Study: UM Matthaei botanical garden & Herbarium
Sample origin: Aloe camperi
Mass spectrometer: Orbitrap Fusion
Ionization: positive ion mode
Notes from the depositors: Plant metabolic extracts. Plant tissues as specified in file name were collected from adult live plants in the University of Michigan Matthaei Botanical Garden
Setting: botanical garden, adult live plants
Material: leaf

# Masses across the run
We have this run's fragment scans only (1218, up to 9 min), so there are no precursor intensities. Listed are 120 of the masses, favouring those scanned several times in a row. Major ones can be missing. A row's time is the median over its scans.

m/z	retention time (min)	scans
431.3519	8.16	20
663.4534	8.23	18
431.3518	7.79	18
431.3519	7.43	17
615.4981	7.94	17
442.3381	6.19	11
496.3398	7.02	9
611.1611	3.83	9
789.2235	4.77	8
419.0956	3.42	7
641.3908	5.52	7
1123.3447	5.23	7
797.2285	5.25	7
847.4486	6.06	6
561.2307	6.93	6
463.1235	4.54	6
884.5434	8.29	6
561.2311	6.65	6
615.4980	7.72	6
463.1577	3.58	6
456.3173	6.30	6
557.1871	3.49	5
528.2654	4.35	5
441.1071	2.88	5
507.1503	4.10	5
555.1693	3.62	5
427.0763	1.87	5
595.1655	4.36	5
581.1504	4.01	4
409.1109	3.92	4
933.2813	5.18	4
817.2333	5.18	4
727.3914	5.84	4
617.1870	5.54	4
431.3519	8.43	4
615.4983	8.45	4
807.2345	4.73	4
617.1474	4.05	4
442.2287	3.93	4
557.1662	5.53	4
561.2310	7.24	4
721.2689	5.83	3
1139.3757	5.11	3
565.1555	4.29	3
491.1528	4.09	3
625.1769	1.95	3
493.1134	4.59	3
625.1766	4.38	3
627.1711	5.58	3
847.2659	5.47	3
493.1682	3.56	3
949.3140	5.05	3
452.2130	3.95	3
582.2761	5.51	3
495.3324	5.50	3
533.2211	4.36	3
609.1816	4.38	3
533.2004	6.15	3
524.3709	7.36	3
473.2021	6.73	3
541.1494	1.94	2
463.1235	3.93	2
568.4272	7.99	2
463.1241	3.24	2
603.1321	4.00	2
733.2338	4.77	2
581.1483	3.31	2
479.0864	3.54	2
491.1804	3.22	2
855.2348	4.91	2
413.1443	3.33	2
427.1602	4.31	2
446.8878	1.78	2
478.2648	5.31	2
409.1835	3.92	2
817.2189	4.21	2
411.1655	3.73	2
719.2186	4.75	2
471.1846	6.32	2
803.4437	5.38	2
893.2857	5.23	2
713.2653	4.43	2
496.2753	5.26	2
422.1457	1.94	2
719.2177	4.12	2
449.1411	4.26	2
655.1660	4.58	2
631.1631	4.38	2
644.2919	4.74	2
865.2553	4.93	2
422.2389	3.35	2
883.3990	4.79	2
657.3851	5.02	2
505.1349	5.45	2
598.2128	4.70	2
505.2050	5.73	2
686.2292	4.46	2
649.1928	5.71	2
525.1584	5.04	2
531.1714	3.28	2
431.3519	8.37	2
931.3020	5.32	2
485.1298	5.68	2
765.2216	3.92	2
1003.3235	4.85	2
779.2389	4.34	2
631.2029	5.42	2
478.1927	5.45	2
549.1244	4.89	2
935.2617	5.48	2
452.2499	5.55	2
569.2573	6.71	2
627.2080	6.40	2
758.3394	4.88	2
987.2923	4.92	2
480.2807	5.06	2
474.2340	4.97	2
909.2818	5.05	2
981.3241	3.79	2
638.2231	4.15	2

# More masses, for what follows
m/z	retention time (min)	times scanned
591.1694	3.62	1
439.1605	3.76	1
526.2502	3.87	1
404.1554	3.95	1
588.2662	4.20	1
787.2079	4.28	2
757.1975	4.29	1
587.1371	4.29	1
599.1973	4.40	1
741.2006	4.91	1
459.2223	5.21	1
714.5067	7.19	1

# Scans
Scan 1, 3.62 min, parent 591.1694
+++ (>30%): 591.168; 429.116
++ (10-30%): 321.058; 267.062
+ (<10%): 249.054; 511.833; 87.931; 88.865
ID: [M+Na]+ of C26H32O14; a weak lead is O=C(OCc1ccccc1)c1c(OC2OC(CO)C(O)C(O)C2O)cccc1OC1OC(CO)C(O)C(O)C1O or something close to it. Likely class: Organooxygen compounds.
Structure candidates for C26H32O14 [M+Na]+, most likely first:
- O=C(OCc1ccccc1)c1c(OC2OC(CO)C(O)C(O)C2O)cccc1OC1OC(CO)C(O)C(O)C1O 0.12
- O=C(OCc1ccccc1)c1cccc(OC2OC(CO)C(O)C(O)C2O)c1OC1OC(CO)C(O)C(O)C1O 0.11
- not listed 0.77

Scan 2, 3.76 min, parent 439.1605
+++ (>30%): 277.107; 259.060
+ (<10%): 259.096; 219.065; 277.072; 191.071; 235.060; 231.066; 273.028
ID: [M+H]+ of C21H26O10; a weak lead is sec-o-Glucosylhamaudol, Cc1cc(=O)c2c(O)c3c(cc2o1)OC(C)(C)C(OC1OC(CO)C(O)C(O)C1O)C3 or something close to it.
Structure candidates for C21H26O10 [M+H]+, most likely first:
- sec-o-Glucosylhamaudol, Cc1cc(=O)c2c(O)c3c(cc2o1)OC(C)(C)C(OC1OC(CO)C(O)C(O)C1O)C3 0.09
- Monnieriside g, Cc1cc(=O)c2c(O)c3c(cc2o1)OC(C(C)(C)OC1OC(CO)C(O)C(O)C1O)C3 0.03
- not listed 0.88

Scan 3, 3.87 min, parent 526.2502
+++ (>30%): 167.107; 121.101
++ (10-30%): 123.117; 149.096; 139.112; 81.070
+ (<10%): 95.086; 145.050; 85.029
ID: Fragment formulas: 167.107 C10H15O2+, 149.096 C10H13O+, 123.117 C9H15+, 121.101 C9H13+. [M+NH4]+ of C22H36O13; a weak lead is CC(=CCOC1OC(CO)C(O)C(O)C1O)CCC=C(C)C(=O)OC1OC(CO)C(O)C(O)C1O or something close to it.
Structure candidates for C22H36O13 [M+NH4]+, most likely first:
- CC(=CCOC1OC(CO)C(O)C(O)C1O)CCC=C(C)C(=O)OC1OC(CO)C(O)C(O)C1O 0.20
- 6-O-Oleuropeoylsucrose, CC(C)(O)C1CC=C(C(=O)OCC2OC(OC3(CO)OC(CO)C(O)C3O)C(O)C(O)C2O)CC1 0.03
- not listed 0.77

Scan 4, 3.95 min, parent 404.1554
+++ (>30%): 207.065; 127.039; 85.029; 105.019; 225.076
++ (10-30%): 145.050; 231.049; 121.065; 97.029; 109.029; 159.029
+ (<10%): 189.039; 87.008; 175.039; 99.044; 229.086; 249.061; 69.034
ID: [M+NH4]+ of C17H22O10; a weak lead is O=C(O)CC(=O)OCC1OC(OCCc2ccc(O)cc2)C(O)C(O)C1O or something close to it.
Structure candidates for C17H22O10 [M+NH4]+, most likely first:
- O=C(O)CC(=O)OCC1OC(OCCc2ccc(O)cc2)C(O)C(O)C1O 0.23
- O=C(O)CC(=O)OCC1OC(Oc2ccc(CCO)cc2)C(O)C(O)C1O (in silico) 0.04
- not listed 0.73

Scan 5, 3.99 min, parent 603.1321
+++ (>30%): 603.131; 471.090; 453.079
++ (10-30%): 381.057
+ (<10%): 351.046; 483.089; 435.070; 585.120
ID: [M+Na]+ of C26H28O15; a weak lead is O=c1cc(-c2ccc(O)c(O)c2)oc2cc(O)c(C3OC(CO)C(O)C(O)C3OC3OCC(O)C(O)C3O)c(O)c12 or something close to it. Likely class: Flavonoids.

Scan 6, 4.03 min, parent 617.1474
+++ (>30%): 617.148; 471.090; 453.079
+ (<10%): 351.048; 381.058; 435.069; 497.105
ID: Fragment formulas: 497.105 C23H22NaO11+, 471.090 C21H20NaO11+, 453.079 C21H18NaO10+, 435.069 C21H16NaO9+, 381.058 C18H14NaO8+, 351.048 C17H12NaO7+. [M+Na]+ of C27H30O15; probably 2''-O-rhamnosylisoorietin, CC1OC(OC2C(c3c(O)cc4oc(-c5ccc(O)c(O)c5)cc(=O)c4c3O)OC(CO)C(O)C2O)C(O)C(O)C1O or a near isomer.
Structure candidates for C27H30O15 [M+Na]+, most likely first:
- 2''-O-rhamnosylisoorietin, CC1OC(OC2C(c3c(O)cc4oc(-c5ccc(O)c(O)c5)cc(=O)c4c3O)OC(CO)C(O)C2O)C(O)C(O)C1O 0.26
- Orientin 2''-O-rhamnoside, CC1OC(OC2C(c3c(O)cc(O)c4c(=O)cc(-c5ccc(O)c(O)c5)oc34)OC(CO)C(O)C2O)C(O)C(O)C1O 0.06
- CC1OC(OC2C(c3c(O)cc(O)c4c(=O)c(O)c(-c5ccc(O)cc5)oc34)OC(CO)C(O)C2O)C(O)C(O)C1O 0.03
- not listed 0.65

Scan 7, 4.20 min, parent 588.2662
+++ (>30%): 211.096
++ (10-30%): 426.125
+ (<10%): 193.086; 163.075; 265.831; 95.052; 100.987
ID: [M+NH4]+ of C27H38O13; a weak lead is COc1cc(C(O)C(CO)Oc2c(OC)cc(CCCO)cc2OC)ccc1OC1OC(CO)C(O)C(O)C1O or something close to it. Likely class: Lignan glycosides.

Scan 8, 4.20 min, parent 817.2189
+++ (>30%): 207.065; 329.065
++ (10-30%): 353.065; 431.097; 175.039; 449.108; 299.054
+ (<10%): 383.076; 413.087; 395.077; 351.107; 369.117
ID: Assigned product ions: 431.097 C21H19O10+, 353.065 C19H13O7+, 329.065 C17H13O7+, 207.065 C11H11O4+. [M+H]+ of C38H40O20; a weak lead is 7-O-(6-sinapoylglucosyl)isoorientin, COc1cc(C=CC(=O)OCC2OC(Oc3cc4oc(-c5ccc(O)c(O)c5)cc(=O)c4c(O)c3C3OC(CO)C(O)C(O)C3O)C(O)C(O)C2O)cc(OC)c1O or something close to it. Likely class: Flavonoids.
Structure candidates for C38H40O20 [M+H]+, most likely first:
- 7-O-(6-sinapoylglucosyl)isoorientin, COc1cc(C=CC(=O)OCC2OC(Oc3cc4oc(-c5ccc(O)c(O)c5)cc(=O)c4c(O)c3C3OC(CO)C(O)C(O)C3O)C(O)C(O)C2O)cc(OC)c1O 0.27
- not listed 0.73

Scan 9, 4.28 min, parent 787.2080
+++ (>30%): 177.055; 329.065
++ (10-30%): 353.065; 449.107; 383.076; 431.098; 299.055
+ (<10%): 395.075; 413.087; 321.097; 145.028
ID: COc1cc(C=CC(=O)OCC2OC(OC3C(c4c(O)cc5oc(-c6ccc(O)c(O)c6)cc(=O)c5c4O)OC(CO)C(O)C3O)C(O)C(O)C2O)ccc1O or a close isomer (C37H38O19, [M+H]+). Likely class: Flavonoids.
Structure candidates for C37H38O19 [M+H]+, most likely first:
- COc1cc(C=CC(=O)OCC2OC(OC3C(c4c(O)cc5oc(-c6ccc(O)c(O)c6)cc(=O)c5c4O)OC(CO)C(O)C3O)C(O)C(O)C2O)ccc1O 0.19
- 7-O-(6-feruoylglucosyl)isoorientin, COc1cc(C=CC(=O)OCC2OC(Oc3cc4oc(-c5ccc(O)c(O)c5)cc(=O)c4c(O)c3C3OC(CO)C(O)C(O)C3O)C(O)C(O)C2O)ccc1O 0.08
- not listed 0.73

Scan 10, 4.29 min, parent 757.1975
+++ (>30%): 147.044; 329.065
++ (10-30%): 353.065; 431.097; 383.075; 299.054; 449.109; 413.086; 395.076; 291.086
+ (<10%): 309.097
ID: Tentative: Isoorientin-2''-O-(6'''-(E)-P-coumaroyl)-glucoside (C36H36O18, [M+H]+), O=C(C=Cc1ccc(O)cc1)OCC1OC(OC2C(c3c(O)cc4oc(-c5ccc(O)c(O)c5)cc(=O)c4c3O)OC(CO)C(O)C2O)C(O)C(O)C1O, or a close isomer. Class: Phenylpropanoids and polyketides > Flavonoids.

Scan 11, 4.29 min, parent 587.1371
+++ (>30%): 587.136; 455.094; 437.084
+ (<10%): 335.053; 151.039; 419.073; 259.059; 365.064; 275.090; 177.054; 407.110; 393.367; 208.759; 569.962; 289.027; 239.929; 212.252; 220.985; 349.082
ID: Assigned ions: 455.094 C21H20NaO10+, 437.084 C21H18NaO9+, 335.053 C17H12NaO6+, 151.039 C8H7O3+. [M+Na]+ of C26H28O14; probably Isovitexin 2''-O-arabinoside, O=c1cc(-c2ccc(O)cc2)oc2cc(O)c(C3OC(CO)C(O)C(O)C3OC3OCC(O)C(O)C3O)c(O)c12 or a near isomer.
Structure candidates for C26H28O14 [M+Na]+, most likely first:
- Isovitexin 2''-O-arabinoside, O=c1cc(-c2ccc(O)cc2)oc2cc(O)c(C3OC(CO)C(O)C(O)C3OC3OCC(O)C(O)C3O)c(O)c12 0.06
- O=c1cc(-c2ccc(O)cc2)oc2c(C3OC(CO)C(O)C(O)C3OC3OC(CO)C(O)C3O)c(O)cc(O)c12 0.05
- not listed 0.89

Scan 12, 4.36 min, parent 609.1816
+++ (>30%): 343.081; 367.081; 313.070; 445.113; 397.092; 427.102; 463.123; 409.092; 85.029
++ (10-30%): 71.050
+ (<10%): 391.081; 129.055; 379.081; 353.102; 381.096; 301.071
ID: [M+H]+ of C28H32O15; a weak lead is COc1cc(-c2cc(=O)c3c(O)c(C4OC(CO)C(O)C(O)C4OC4OC(C)C(O)C(O)C4O)c(O)cc3o2)ccc1O or something close to it.
Structure candidates for C28H32O15 [M+H]+, most likely first:
- COc1cc(-c2cc(=O)c3c(O)c(C4OC(CO)C(O)C(O)C4OC4OC(C)C(O)C(O)C4O)c(O)cc3o2)ccc1O 0.08
- COc1ccc(-c2cc(=O)c3c(O)c(C4OC(CO)C(O)C(O)C4OC4OC(C)C(O)C(O)C4O)c(O)cc3o2)cc1O (in silico) 0.05
- COc1cc2oc(-c3ccc(O)c(O)c3)cc(=O)c2c(O)c1C1OC(CO)C(O)C(O)C1OC1OC(C)C(O)C(O)C1O 0.03
- not listed 0.84

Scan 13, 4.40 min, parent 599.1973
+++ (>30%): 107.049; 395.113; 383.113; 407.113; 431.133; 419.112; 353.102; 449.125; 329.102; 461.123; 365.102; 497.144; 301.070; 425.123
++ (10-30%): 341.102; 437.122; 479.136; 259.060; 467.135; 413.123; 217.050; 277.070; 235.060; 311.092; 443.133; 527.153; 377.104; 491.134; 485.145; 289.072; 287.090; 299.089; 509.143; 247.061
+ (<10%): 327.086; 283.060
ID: [M+H]+ of C27H34O15, probably Phloretin + C-Hex, C-Hex, O=C(CCc1ccc(O)cc1)c1c(O)c(C2OC(CO)C(O)C(O)C2O)c(O)c(C2OC(CO)C(O)C(O)C2O)c1O.
Structure candidates for C27H34O15 [M+H]+, most likely first:
- Phloretin + C-Hex, C-Hex, O=C(CCc1ccc(O)cc1)c1c(O)c(C2OC(CO)C(O)C(O)C2O)c(O)c(C2OC(CO)C(O)C(O)C2O)c1O 0.74
- O=C(CCc1cc(C2OC(CO)C(O)C(O)C2O)c(O)c(C2OC(CO)C(O)C(O)C2O)c1)c1c(O)cc(O)cc1O 0.04
- not listed 0.22

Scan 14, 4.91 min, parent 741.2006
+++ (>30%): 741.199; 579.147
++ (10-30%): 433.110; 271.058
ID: Assigned ions: 579.147 C28H28NaO12+, 433.110 C19H22NaO10+. [M+Na]+ of C34H38O17; probably Aloenin B, COc1cc(-c2c(C)cc(OC3OC(CO)C(O)C(O)C3O)cc2OC2OC(CO)C(O)C(O)C2OC(=O)C=Cc2ccc(O)cc2)oc(=O)c1 or a near isomer.
Structure candidates for C34H38O17 [M+Na]+, most likely first:
- Aloenin B, COc1cc(-c2c(C)cc(OC3OC(CO)C(O)C(O)C3O)cc2OC2OC(CO)C(O)C(O)C2OC(=O)C=Cc2ccc(O)cc2)oc(=O)c1 0.49
- not listed 0.51

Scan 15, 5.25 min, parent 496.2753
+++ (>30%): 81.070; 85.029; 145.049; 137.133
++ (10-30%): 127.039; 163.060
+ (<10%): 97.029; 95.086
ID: [M+NH4]+ of C22H38O11; a weak lead is Jasminoside N, CC(C)=CCCC(C)=CCOC1OC(COC2OC(CO)C(O)C(O)C2O)C(O)C(O)C1O or something close to it. Likely class: Prenol lipids.
Structure candidates for C22H38O11 [M+NH4]+, most likely first:
- Jasminoside N, CC(C)=CCCC(C)=CCOC1OC(COC2OC(CO)C(O)C(O)C2O)C(O)C(O)C1O 0.12
- C=CC(C)(CCC=C(C)C)OC1OC(CO)C(OC2OC(CO)C(O)C(O)C2O)C(O)C1O 0.09
- CC(C)=CCCC(C)=CCOC1OC(CO)C(OC2OC(CO)C(O)C(O)C2O)C(O)C1O 0.06
- C=CC(C)(CCC=C(C)C)OC1OC(COC2OC(CO)C(O)C(O)C2O)C(O)C(O)C1O (in silico) 0.03
- not listed 0.70

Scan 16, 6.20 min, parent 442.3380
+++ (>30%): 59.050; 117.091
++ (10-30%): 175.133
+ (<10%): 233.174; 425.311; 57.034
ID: Assigned ions: 233.174 C12H25O4+, 175.133 C9H19O3+, 117.091 C6H13O2+, 59.050 C3H7O+. [M+NH4]+ of C21H44O8, probably PPG (7), CC(O)COC(C)COC(C)COC(C)COC(C)COC(C)COC(C)CO. Likely class: Organooxygen compounds.
Structure candidates for C21H44O8 [M+NH4]+, most likely first:
- PPG (7), CC(O)COC(C)COC(C)COC(C)COC(C)COC(C)COC(C)CO 0.86
- CC(O)COCC(C)OCC(C)OCC(C)OCC(C)OCC(C)OCC(C)O 0.03
- not listed 0.11

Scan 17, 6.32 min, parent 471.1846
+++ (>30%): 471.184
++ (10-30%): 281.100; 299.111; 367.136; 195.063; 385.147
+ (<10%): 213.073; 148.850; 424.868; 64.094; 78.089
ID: Fragments: 299.111 C12H20NaO7+, 281.100 C12H18NaO6+. [M+Na]+ of C20H32O11, probably CC(O)CC(=O)OC(C)CC(=O)OC(C)CC(=O)OC(C)CC(=O)OC(C)CC(=O)O. Likely class: Carboxylic acids and derivatives.
Structure candidates for C20H32O11 [M+Na]+, most likely first:
- CC(O)CC(=O)OC(C)CC(=O)OC(C)CC(=O)OC(C)CC(=O)OC(C)CC(=O)O 0.78
- not listed 0.22

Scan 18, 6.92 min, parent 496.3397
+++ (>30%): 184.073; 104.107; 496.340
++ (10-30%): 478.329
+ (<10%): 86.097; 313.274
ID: Fragments are those of a lysophosphatidylcholine. Mass fits LPC 16:0, C24H50NO7P, as [M+H]+.

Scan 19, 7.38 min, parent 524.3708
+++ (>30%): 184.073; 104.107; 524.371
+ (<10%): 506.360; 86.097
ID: Assigned product ions: 184.073 C5H15NO4P+, 104.107 C5H14NO+. Lipid: LPC 18:0 (C26H54NO7P, [M+H]+). Branching and the place of the chain on the backbone are not determined.

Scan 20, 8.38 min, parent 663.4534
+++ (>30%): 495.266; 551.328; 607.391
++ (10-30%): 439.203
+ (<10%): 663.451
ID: Level 2: Tris(2,4-di-tert-butylphenyl)phosphate | C42H63O4P | [M+H]+ | CC(C)(C)c1ccc(OP(=O)(Oc2ccc(C(C)(C)C)cc2C(C)(C)C)Oc2ccc(C(C)(C)C)cc2C(C)(C)C)c(C(C)(C)C)c1 No standard was run, so an isomer is possible.

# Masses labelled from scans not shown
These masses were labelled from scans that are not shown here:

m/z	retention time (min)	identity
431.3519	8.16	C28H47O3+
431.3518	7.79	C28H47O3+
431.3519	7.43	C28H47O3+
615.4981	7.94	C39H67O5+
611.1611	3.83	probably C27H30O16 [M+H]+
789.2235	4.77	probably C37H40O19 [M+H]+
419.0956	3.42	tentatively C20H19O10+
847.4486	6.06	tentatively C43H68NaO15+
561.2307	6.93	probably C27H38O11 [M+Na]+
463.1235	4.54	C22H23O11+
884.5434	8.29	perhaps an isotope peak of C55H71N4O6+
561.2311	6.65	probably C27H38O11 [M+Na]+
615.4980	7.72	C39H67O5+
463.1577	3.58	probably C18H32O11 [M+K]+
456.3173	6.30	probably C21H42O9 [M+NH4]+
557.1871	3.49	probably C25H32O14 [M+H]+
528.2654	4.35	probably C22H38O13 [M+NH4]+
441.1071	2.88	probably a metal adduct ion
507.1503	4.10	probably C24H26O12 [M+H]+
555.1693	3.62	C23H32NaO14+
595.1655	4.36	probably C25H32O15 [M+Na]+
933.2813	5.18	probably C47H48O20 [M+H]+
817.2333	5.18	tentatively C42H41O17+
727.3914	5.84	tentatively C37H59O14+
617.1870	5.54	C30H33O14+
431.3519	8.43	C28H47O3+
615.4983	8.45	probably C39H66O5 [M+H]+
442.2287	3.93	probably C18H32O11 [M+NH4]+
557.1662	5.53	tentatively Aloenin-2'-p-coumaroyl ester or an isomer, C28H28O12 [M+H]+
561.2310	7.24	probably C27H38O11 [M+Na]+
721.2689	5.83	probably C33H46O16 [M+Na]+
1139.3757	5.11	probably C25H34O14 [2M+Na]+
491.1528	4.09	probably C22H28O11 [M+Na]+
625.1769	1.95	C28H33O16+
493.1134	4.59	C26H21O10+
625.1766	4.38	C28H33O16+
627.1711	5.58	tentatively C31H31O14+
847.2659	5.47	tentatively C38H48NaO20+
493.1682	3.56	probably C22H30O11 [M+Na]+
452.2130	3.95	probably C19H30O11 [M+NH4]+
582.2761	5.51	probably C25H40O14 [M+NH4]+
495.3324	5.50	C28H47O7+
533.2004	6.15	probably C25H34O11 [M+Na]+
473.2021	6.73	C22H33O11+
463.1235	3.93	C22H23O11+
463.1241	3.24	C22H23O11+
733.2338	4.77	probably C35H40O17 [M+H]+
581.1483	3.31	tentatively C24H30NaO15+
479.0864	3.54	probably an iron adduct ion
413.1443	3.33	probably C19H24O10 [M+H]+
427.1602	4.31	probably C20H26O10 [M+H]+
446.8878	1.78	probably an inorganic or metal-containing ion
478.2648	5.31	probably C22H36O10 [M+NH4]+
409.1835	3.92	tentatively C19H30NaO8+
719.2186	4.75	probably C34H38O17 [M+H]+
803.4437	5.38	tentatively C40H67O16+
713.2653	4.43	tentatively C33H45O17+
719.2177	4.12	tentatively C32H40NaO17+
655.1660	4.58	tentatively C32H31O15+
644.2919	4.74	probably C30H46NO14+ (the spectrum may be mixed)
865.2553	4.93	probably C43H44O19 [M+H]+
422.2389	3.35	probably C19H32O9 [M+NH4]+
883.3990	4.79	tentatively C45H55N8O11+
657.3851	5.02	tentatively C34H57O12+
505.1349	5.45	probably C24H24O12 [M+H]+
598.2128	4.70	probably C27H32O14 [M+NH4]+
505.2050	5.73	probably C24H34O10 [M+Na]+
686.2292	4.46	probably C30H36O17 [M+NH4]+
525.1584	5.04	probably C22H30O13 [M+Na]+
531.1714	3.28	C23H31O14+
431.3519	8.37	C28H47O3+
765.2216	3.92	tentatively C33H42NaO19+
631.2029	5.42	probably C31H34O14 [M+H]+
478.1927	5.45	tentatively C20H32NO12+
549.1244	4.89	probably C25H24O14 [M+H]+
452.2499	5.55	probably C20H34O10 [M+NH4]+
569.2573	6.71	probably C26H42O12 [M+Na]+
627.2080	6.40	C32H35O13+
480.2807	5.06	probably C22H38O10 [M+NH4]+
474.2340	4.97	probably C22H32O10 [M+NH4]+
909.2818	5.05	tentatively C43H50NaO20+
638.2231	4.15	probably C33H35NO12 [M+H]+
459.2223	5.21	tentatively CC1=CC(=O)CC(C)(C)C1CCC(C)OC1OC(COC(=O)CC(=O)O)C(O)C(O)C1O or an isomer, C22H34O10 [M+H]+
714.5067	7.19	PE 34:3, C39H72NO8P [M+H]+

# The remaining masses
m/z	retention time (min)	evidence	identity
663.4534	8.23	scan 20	putatively Tris(2,4-di-tert-butylphenyl)phosphate, C42H63O4P [M+H]+, usually a lab contaminant
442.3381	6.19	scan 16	likely PPG (7), C21H44O8 [M+NH4]+, usually a lab contaminant
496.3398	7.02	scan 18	LPC 16:0, C24H50NO7P [M+H]+
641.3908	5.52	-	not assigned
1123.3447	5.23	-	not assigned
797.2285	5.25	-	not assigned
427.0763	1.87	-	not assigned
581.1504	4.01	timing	probably [M+H]+ of the molecule that gives 603.1321 (C26H28O15)
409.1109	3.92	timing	probably [M+Na]+ of the molecule that gives 404.1554 (C17H22O10)
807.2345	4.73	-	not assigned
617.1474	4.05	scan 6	likely 2''-O-rhamnosylisoorietin or an isomer, C27H30O15 [M+Na]+
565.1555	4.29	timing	probably [M+H]+ of the molecule that gives 587.1371 (likely Isovitexin 2''-O-arabinoside or an isomer)
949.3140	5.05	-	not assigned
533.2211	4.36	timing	probably [M+Na]+ of the molecule that gives 528.2654 (C22H38O13)
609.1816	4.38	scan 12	tentatively COc1cc(-c2cc(=O)c3c(O)c(C4OC(CO)C(O)C(O)C4OC4OC(C)C(O)C(O)C4O)c(O)cc3o2)ccc1O or an isomer, C28H32O15 [M+H]+
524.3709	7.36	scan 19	LPC 18:0, C26H54NO7P [M+H]+
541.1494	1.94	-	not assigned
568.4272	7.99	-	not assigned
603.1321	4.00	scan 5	tentatively O=c1cc(-c2ccc(O)c(O)c2)oc2cc(O)c(C3OC(CO)C(O)C(O)C3OC3OCC(O)C(O)C3O)c(O)c12 or an isomer, C26H28O15 [M+Na]+
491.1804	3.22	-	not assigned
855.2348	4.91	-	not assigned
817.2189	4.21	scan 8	tentatively 7-O-(6-sinapoylglucosyl)isoorientin or an isomer, C38H40O20 [M+H]+
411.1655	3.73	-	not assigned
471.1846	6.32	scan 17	likely CC(O)CC(=O)OC(C)CC(=O)OC(C)CC(=O)OC(C)CC(=O)OC(C)CC(=O)O, C20H32O11 [M+Na]+
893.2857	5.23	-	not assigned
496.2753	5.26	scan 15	tentatively Jasminoside N or an isomer, C22H38O11 [M+NH4]+
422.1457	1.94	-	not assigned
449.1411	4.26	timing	probably [M+Na]+ of the molecule that gives 427.1602 (C20H26O10)
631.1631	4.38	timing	probably [M+Na]+ of the molecule that gives 609.1816 (C28H32O15)
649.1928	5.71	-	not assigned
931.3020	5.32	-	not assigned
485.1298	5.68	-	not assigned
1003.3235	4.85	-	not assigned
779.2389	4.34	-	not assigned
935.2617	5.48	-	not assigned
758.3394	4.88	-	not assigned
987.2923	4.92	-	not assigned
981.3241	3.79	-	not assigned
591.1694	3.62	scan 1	tentatively O=C(OCc1ccccc1)c1c(OC2OC(CO)C(O)C(O)C2O)cccc1OC1OC(CO)C(O)C(O)C1O or an isomer, C26H32O14 [M+Na]+
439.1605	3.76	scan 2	tentatively sec-o-Glucosylhamaudol or an isomer, C21H26O10 [M+H]+
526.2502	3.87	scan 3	tentatively CC(=CCOC1OC(CO)C(O)C(O)C1O)CCC=C(C)C(=O)OC1OC(CO)C(O)C(O)C1O or an isomer, C22H36O13 [M+NH4]+
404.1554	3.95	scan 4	tentatively O=C(O)CC(=O)OCC1OC(OCCc2ccc(O)cc2)C(O)C(O)C1O or an isomer, C17H22O10 [M+NH4]+
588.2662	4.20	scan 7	tentatively COc1cc(C(O)C(CO)Oc2c(OC)cc(CCCO)cc2OC)ccc1OC1OC(CO)C(O)C(O)C1O or an isomer, C27H38O13 [M+NH4]+
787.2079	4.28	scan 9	COc1cc(C=CC(=O)OCC2OC(OC3C(c4c(O)cc5oc(-c6ccc(O)c(O)c6)cc(=O)c5c4O)OC(CO)C(O)C3O)C(O)C(O)C2O)ccc1O or an isomer, C37H38O19 [M+H]+
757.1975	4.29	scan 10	tentatively Isoorientin-2''-O-(6'''-(E)-P-coumaroyl)-glucoside or an isomer, C36H36O18 [M+H]+
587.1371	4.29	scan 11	likely Isovitexin 2''-O-arabinoside or an isomer, C26H28O14 [M+Na]+
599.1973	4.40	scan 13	likely Phloretin + C-Hex, C-Hex, C27H34O15 [M+H]+
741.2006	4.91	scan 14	likely Aloenin B or an isomer, C34H38O17 [M+Na]+

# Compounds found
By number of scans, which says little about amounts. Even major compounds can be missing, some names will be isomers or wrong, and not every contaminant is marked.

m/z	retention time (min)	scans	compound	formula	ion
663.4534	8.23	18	putatively Tris(2,4-di-tert-butylphenyl)phosphate, usually a lab contaminant	C42H63O4P	[M+H]+
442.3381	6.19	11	likely PPG (7), usually a lab contaminant	C21H44O8	[M+NH4]+
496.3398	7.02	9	LPC 16:0	C24H50NO7P	[M+H]+
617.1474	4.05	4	likely 2''-O-rhamnosylisoorietin or an isomer	C27H30O15	[M+Na]+
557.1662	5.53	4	tentatively Aloenin-2'-p-coumaroyl ester or an isomer	C28H28O12	[M+H]+
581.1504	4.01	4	tentatively O=c1cc(-c2ccc(O)c(O)c2)oc2cc(O)c(C3OC(CO)C(O)C(O)C3OC3OCC(O)C(O)C3O)c(O)c12 or an isomer	C26H28O15	probably [M+H]+
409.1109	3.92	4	tentatively O=C(O)CC(=O)OCC1OC(OCCc2ccc(O)cc2)C(O)C(O)C1O or an isomer	C17H22O10	probably [M+Na]+
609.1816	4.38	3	tentatively COc1cc(-c2cc(=O)c3c(O)c(C4OC(CO)C(O)C(O)C4OC4OC(C)C(O)C(O)C4O)c(O)cc3o2)ccc1O or an isomer	C28H32O15	[M+H]+
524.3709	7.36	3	LPC 18:0	C26H54NO7P	[M+H]+
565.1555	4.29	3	likely Isovitexin 2''-O-arabinoside or an isomer	C26H28O14	probably [M+H]+
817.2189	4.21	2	tentatively 7-O-(6-sinapoylglucosyl)isoorientin or an isomer	C38H40O20	[M+H]+
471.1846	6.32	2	likely CC(O)CC(=O)OC(C)CC(=O)OC(C)CC(=O)OC(C)CC(=O)OC(C)CC(=O)O	C20H32O11	[M+Na]+
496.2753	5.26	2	tentatively Jasminoside N or an isomer	C22H38O11	[M+NH4]+
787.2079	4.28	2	COc1cc(C=CC(=O)OCC2OC(OC3C(c4c(O)cc5oc(-c6ccc(O)c(O)c6)cc(=O)c5c4O)OC(CO)C(O)C3O)C(O)C(O)C2O)ccc1O or an isomer	C37H38O19	[M+H]+
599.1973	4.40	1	likely Phloretin + C-Hex, C-Hex	C27H34O15	[M+H]+
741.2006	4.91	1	likely Aloenin B or an isomer	C34H38O17	[M+Na]+
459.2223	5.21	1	tentatively CC1=CC(=O)CC(C)(C)C1CCC(C)OC1OC(COC(=O)CC(=O)O)C(O)C(O)C1O or an isomer	C22H34O10	[M+H]+
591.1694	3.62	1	tentatively O=C(OCc1ccccc1)c1c(OC2OC(CO)C(O)C(O)C2O)cccc1OC1OC(CO)C(O)C(O)C1O or an isomer	C26H32O14	[M+Na]+
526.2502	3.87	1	tentatively CC(=CCOC1OC(CO)C(O)C(O)C1O)CCC=C(C)C(=O)OC1OC(CO)C(O)C(O)C1O or an isomer	C22H36O13	[M+NH4]+
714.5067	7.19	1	PE 34:3	C39H72NO8P	[M+H]+
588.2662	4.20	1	tentatively COc1cc(C(O)C(CO)Oc2c(OC)cc(CCCO)cc2OC)ccc1OC1OC(CO)C(O)C(O)C1O or an isomer	C27H38O13	[M+NH4]+
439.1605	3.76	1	tentatively sec-o-Glucosylhamaudol or an isomer	C21H26O10	[M+H]+
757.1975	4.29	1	tentatively Isoorientin-2''-O-(6'''-(E)-P-coumaroyl)-glucoside or an isomer	C36H36O18	[M+H]+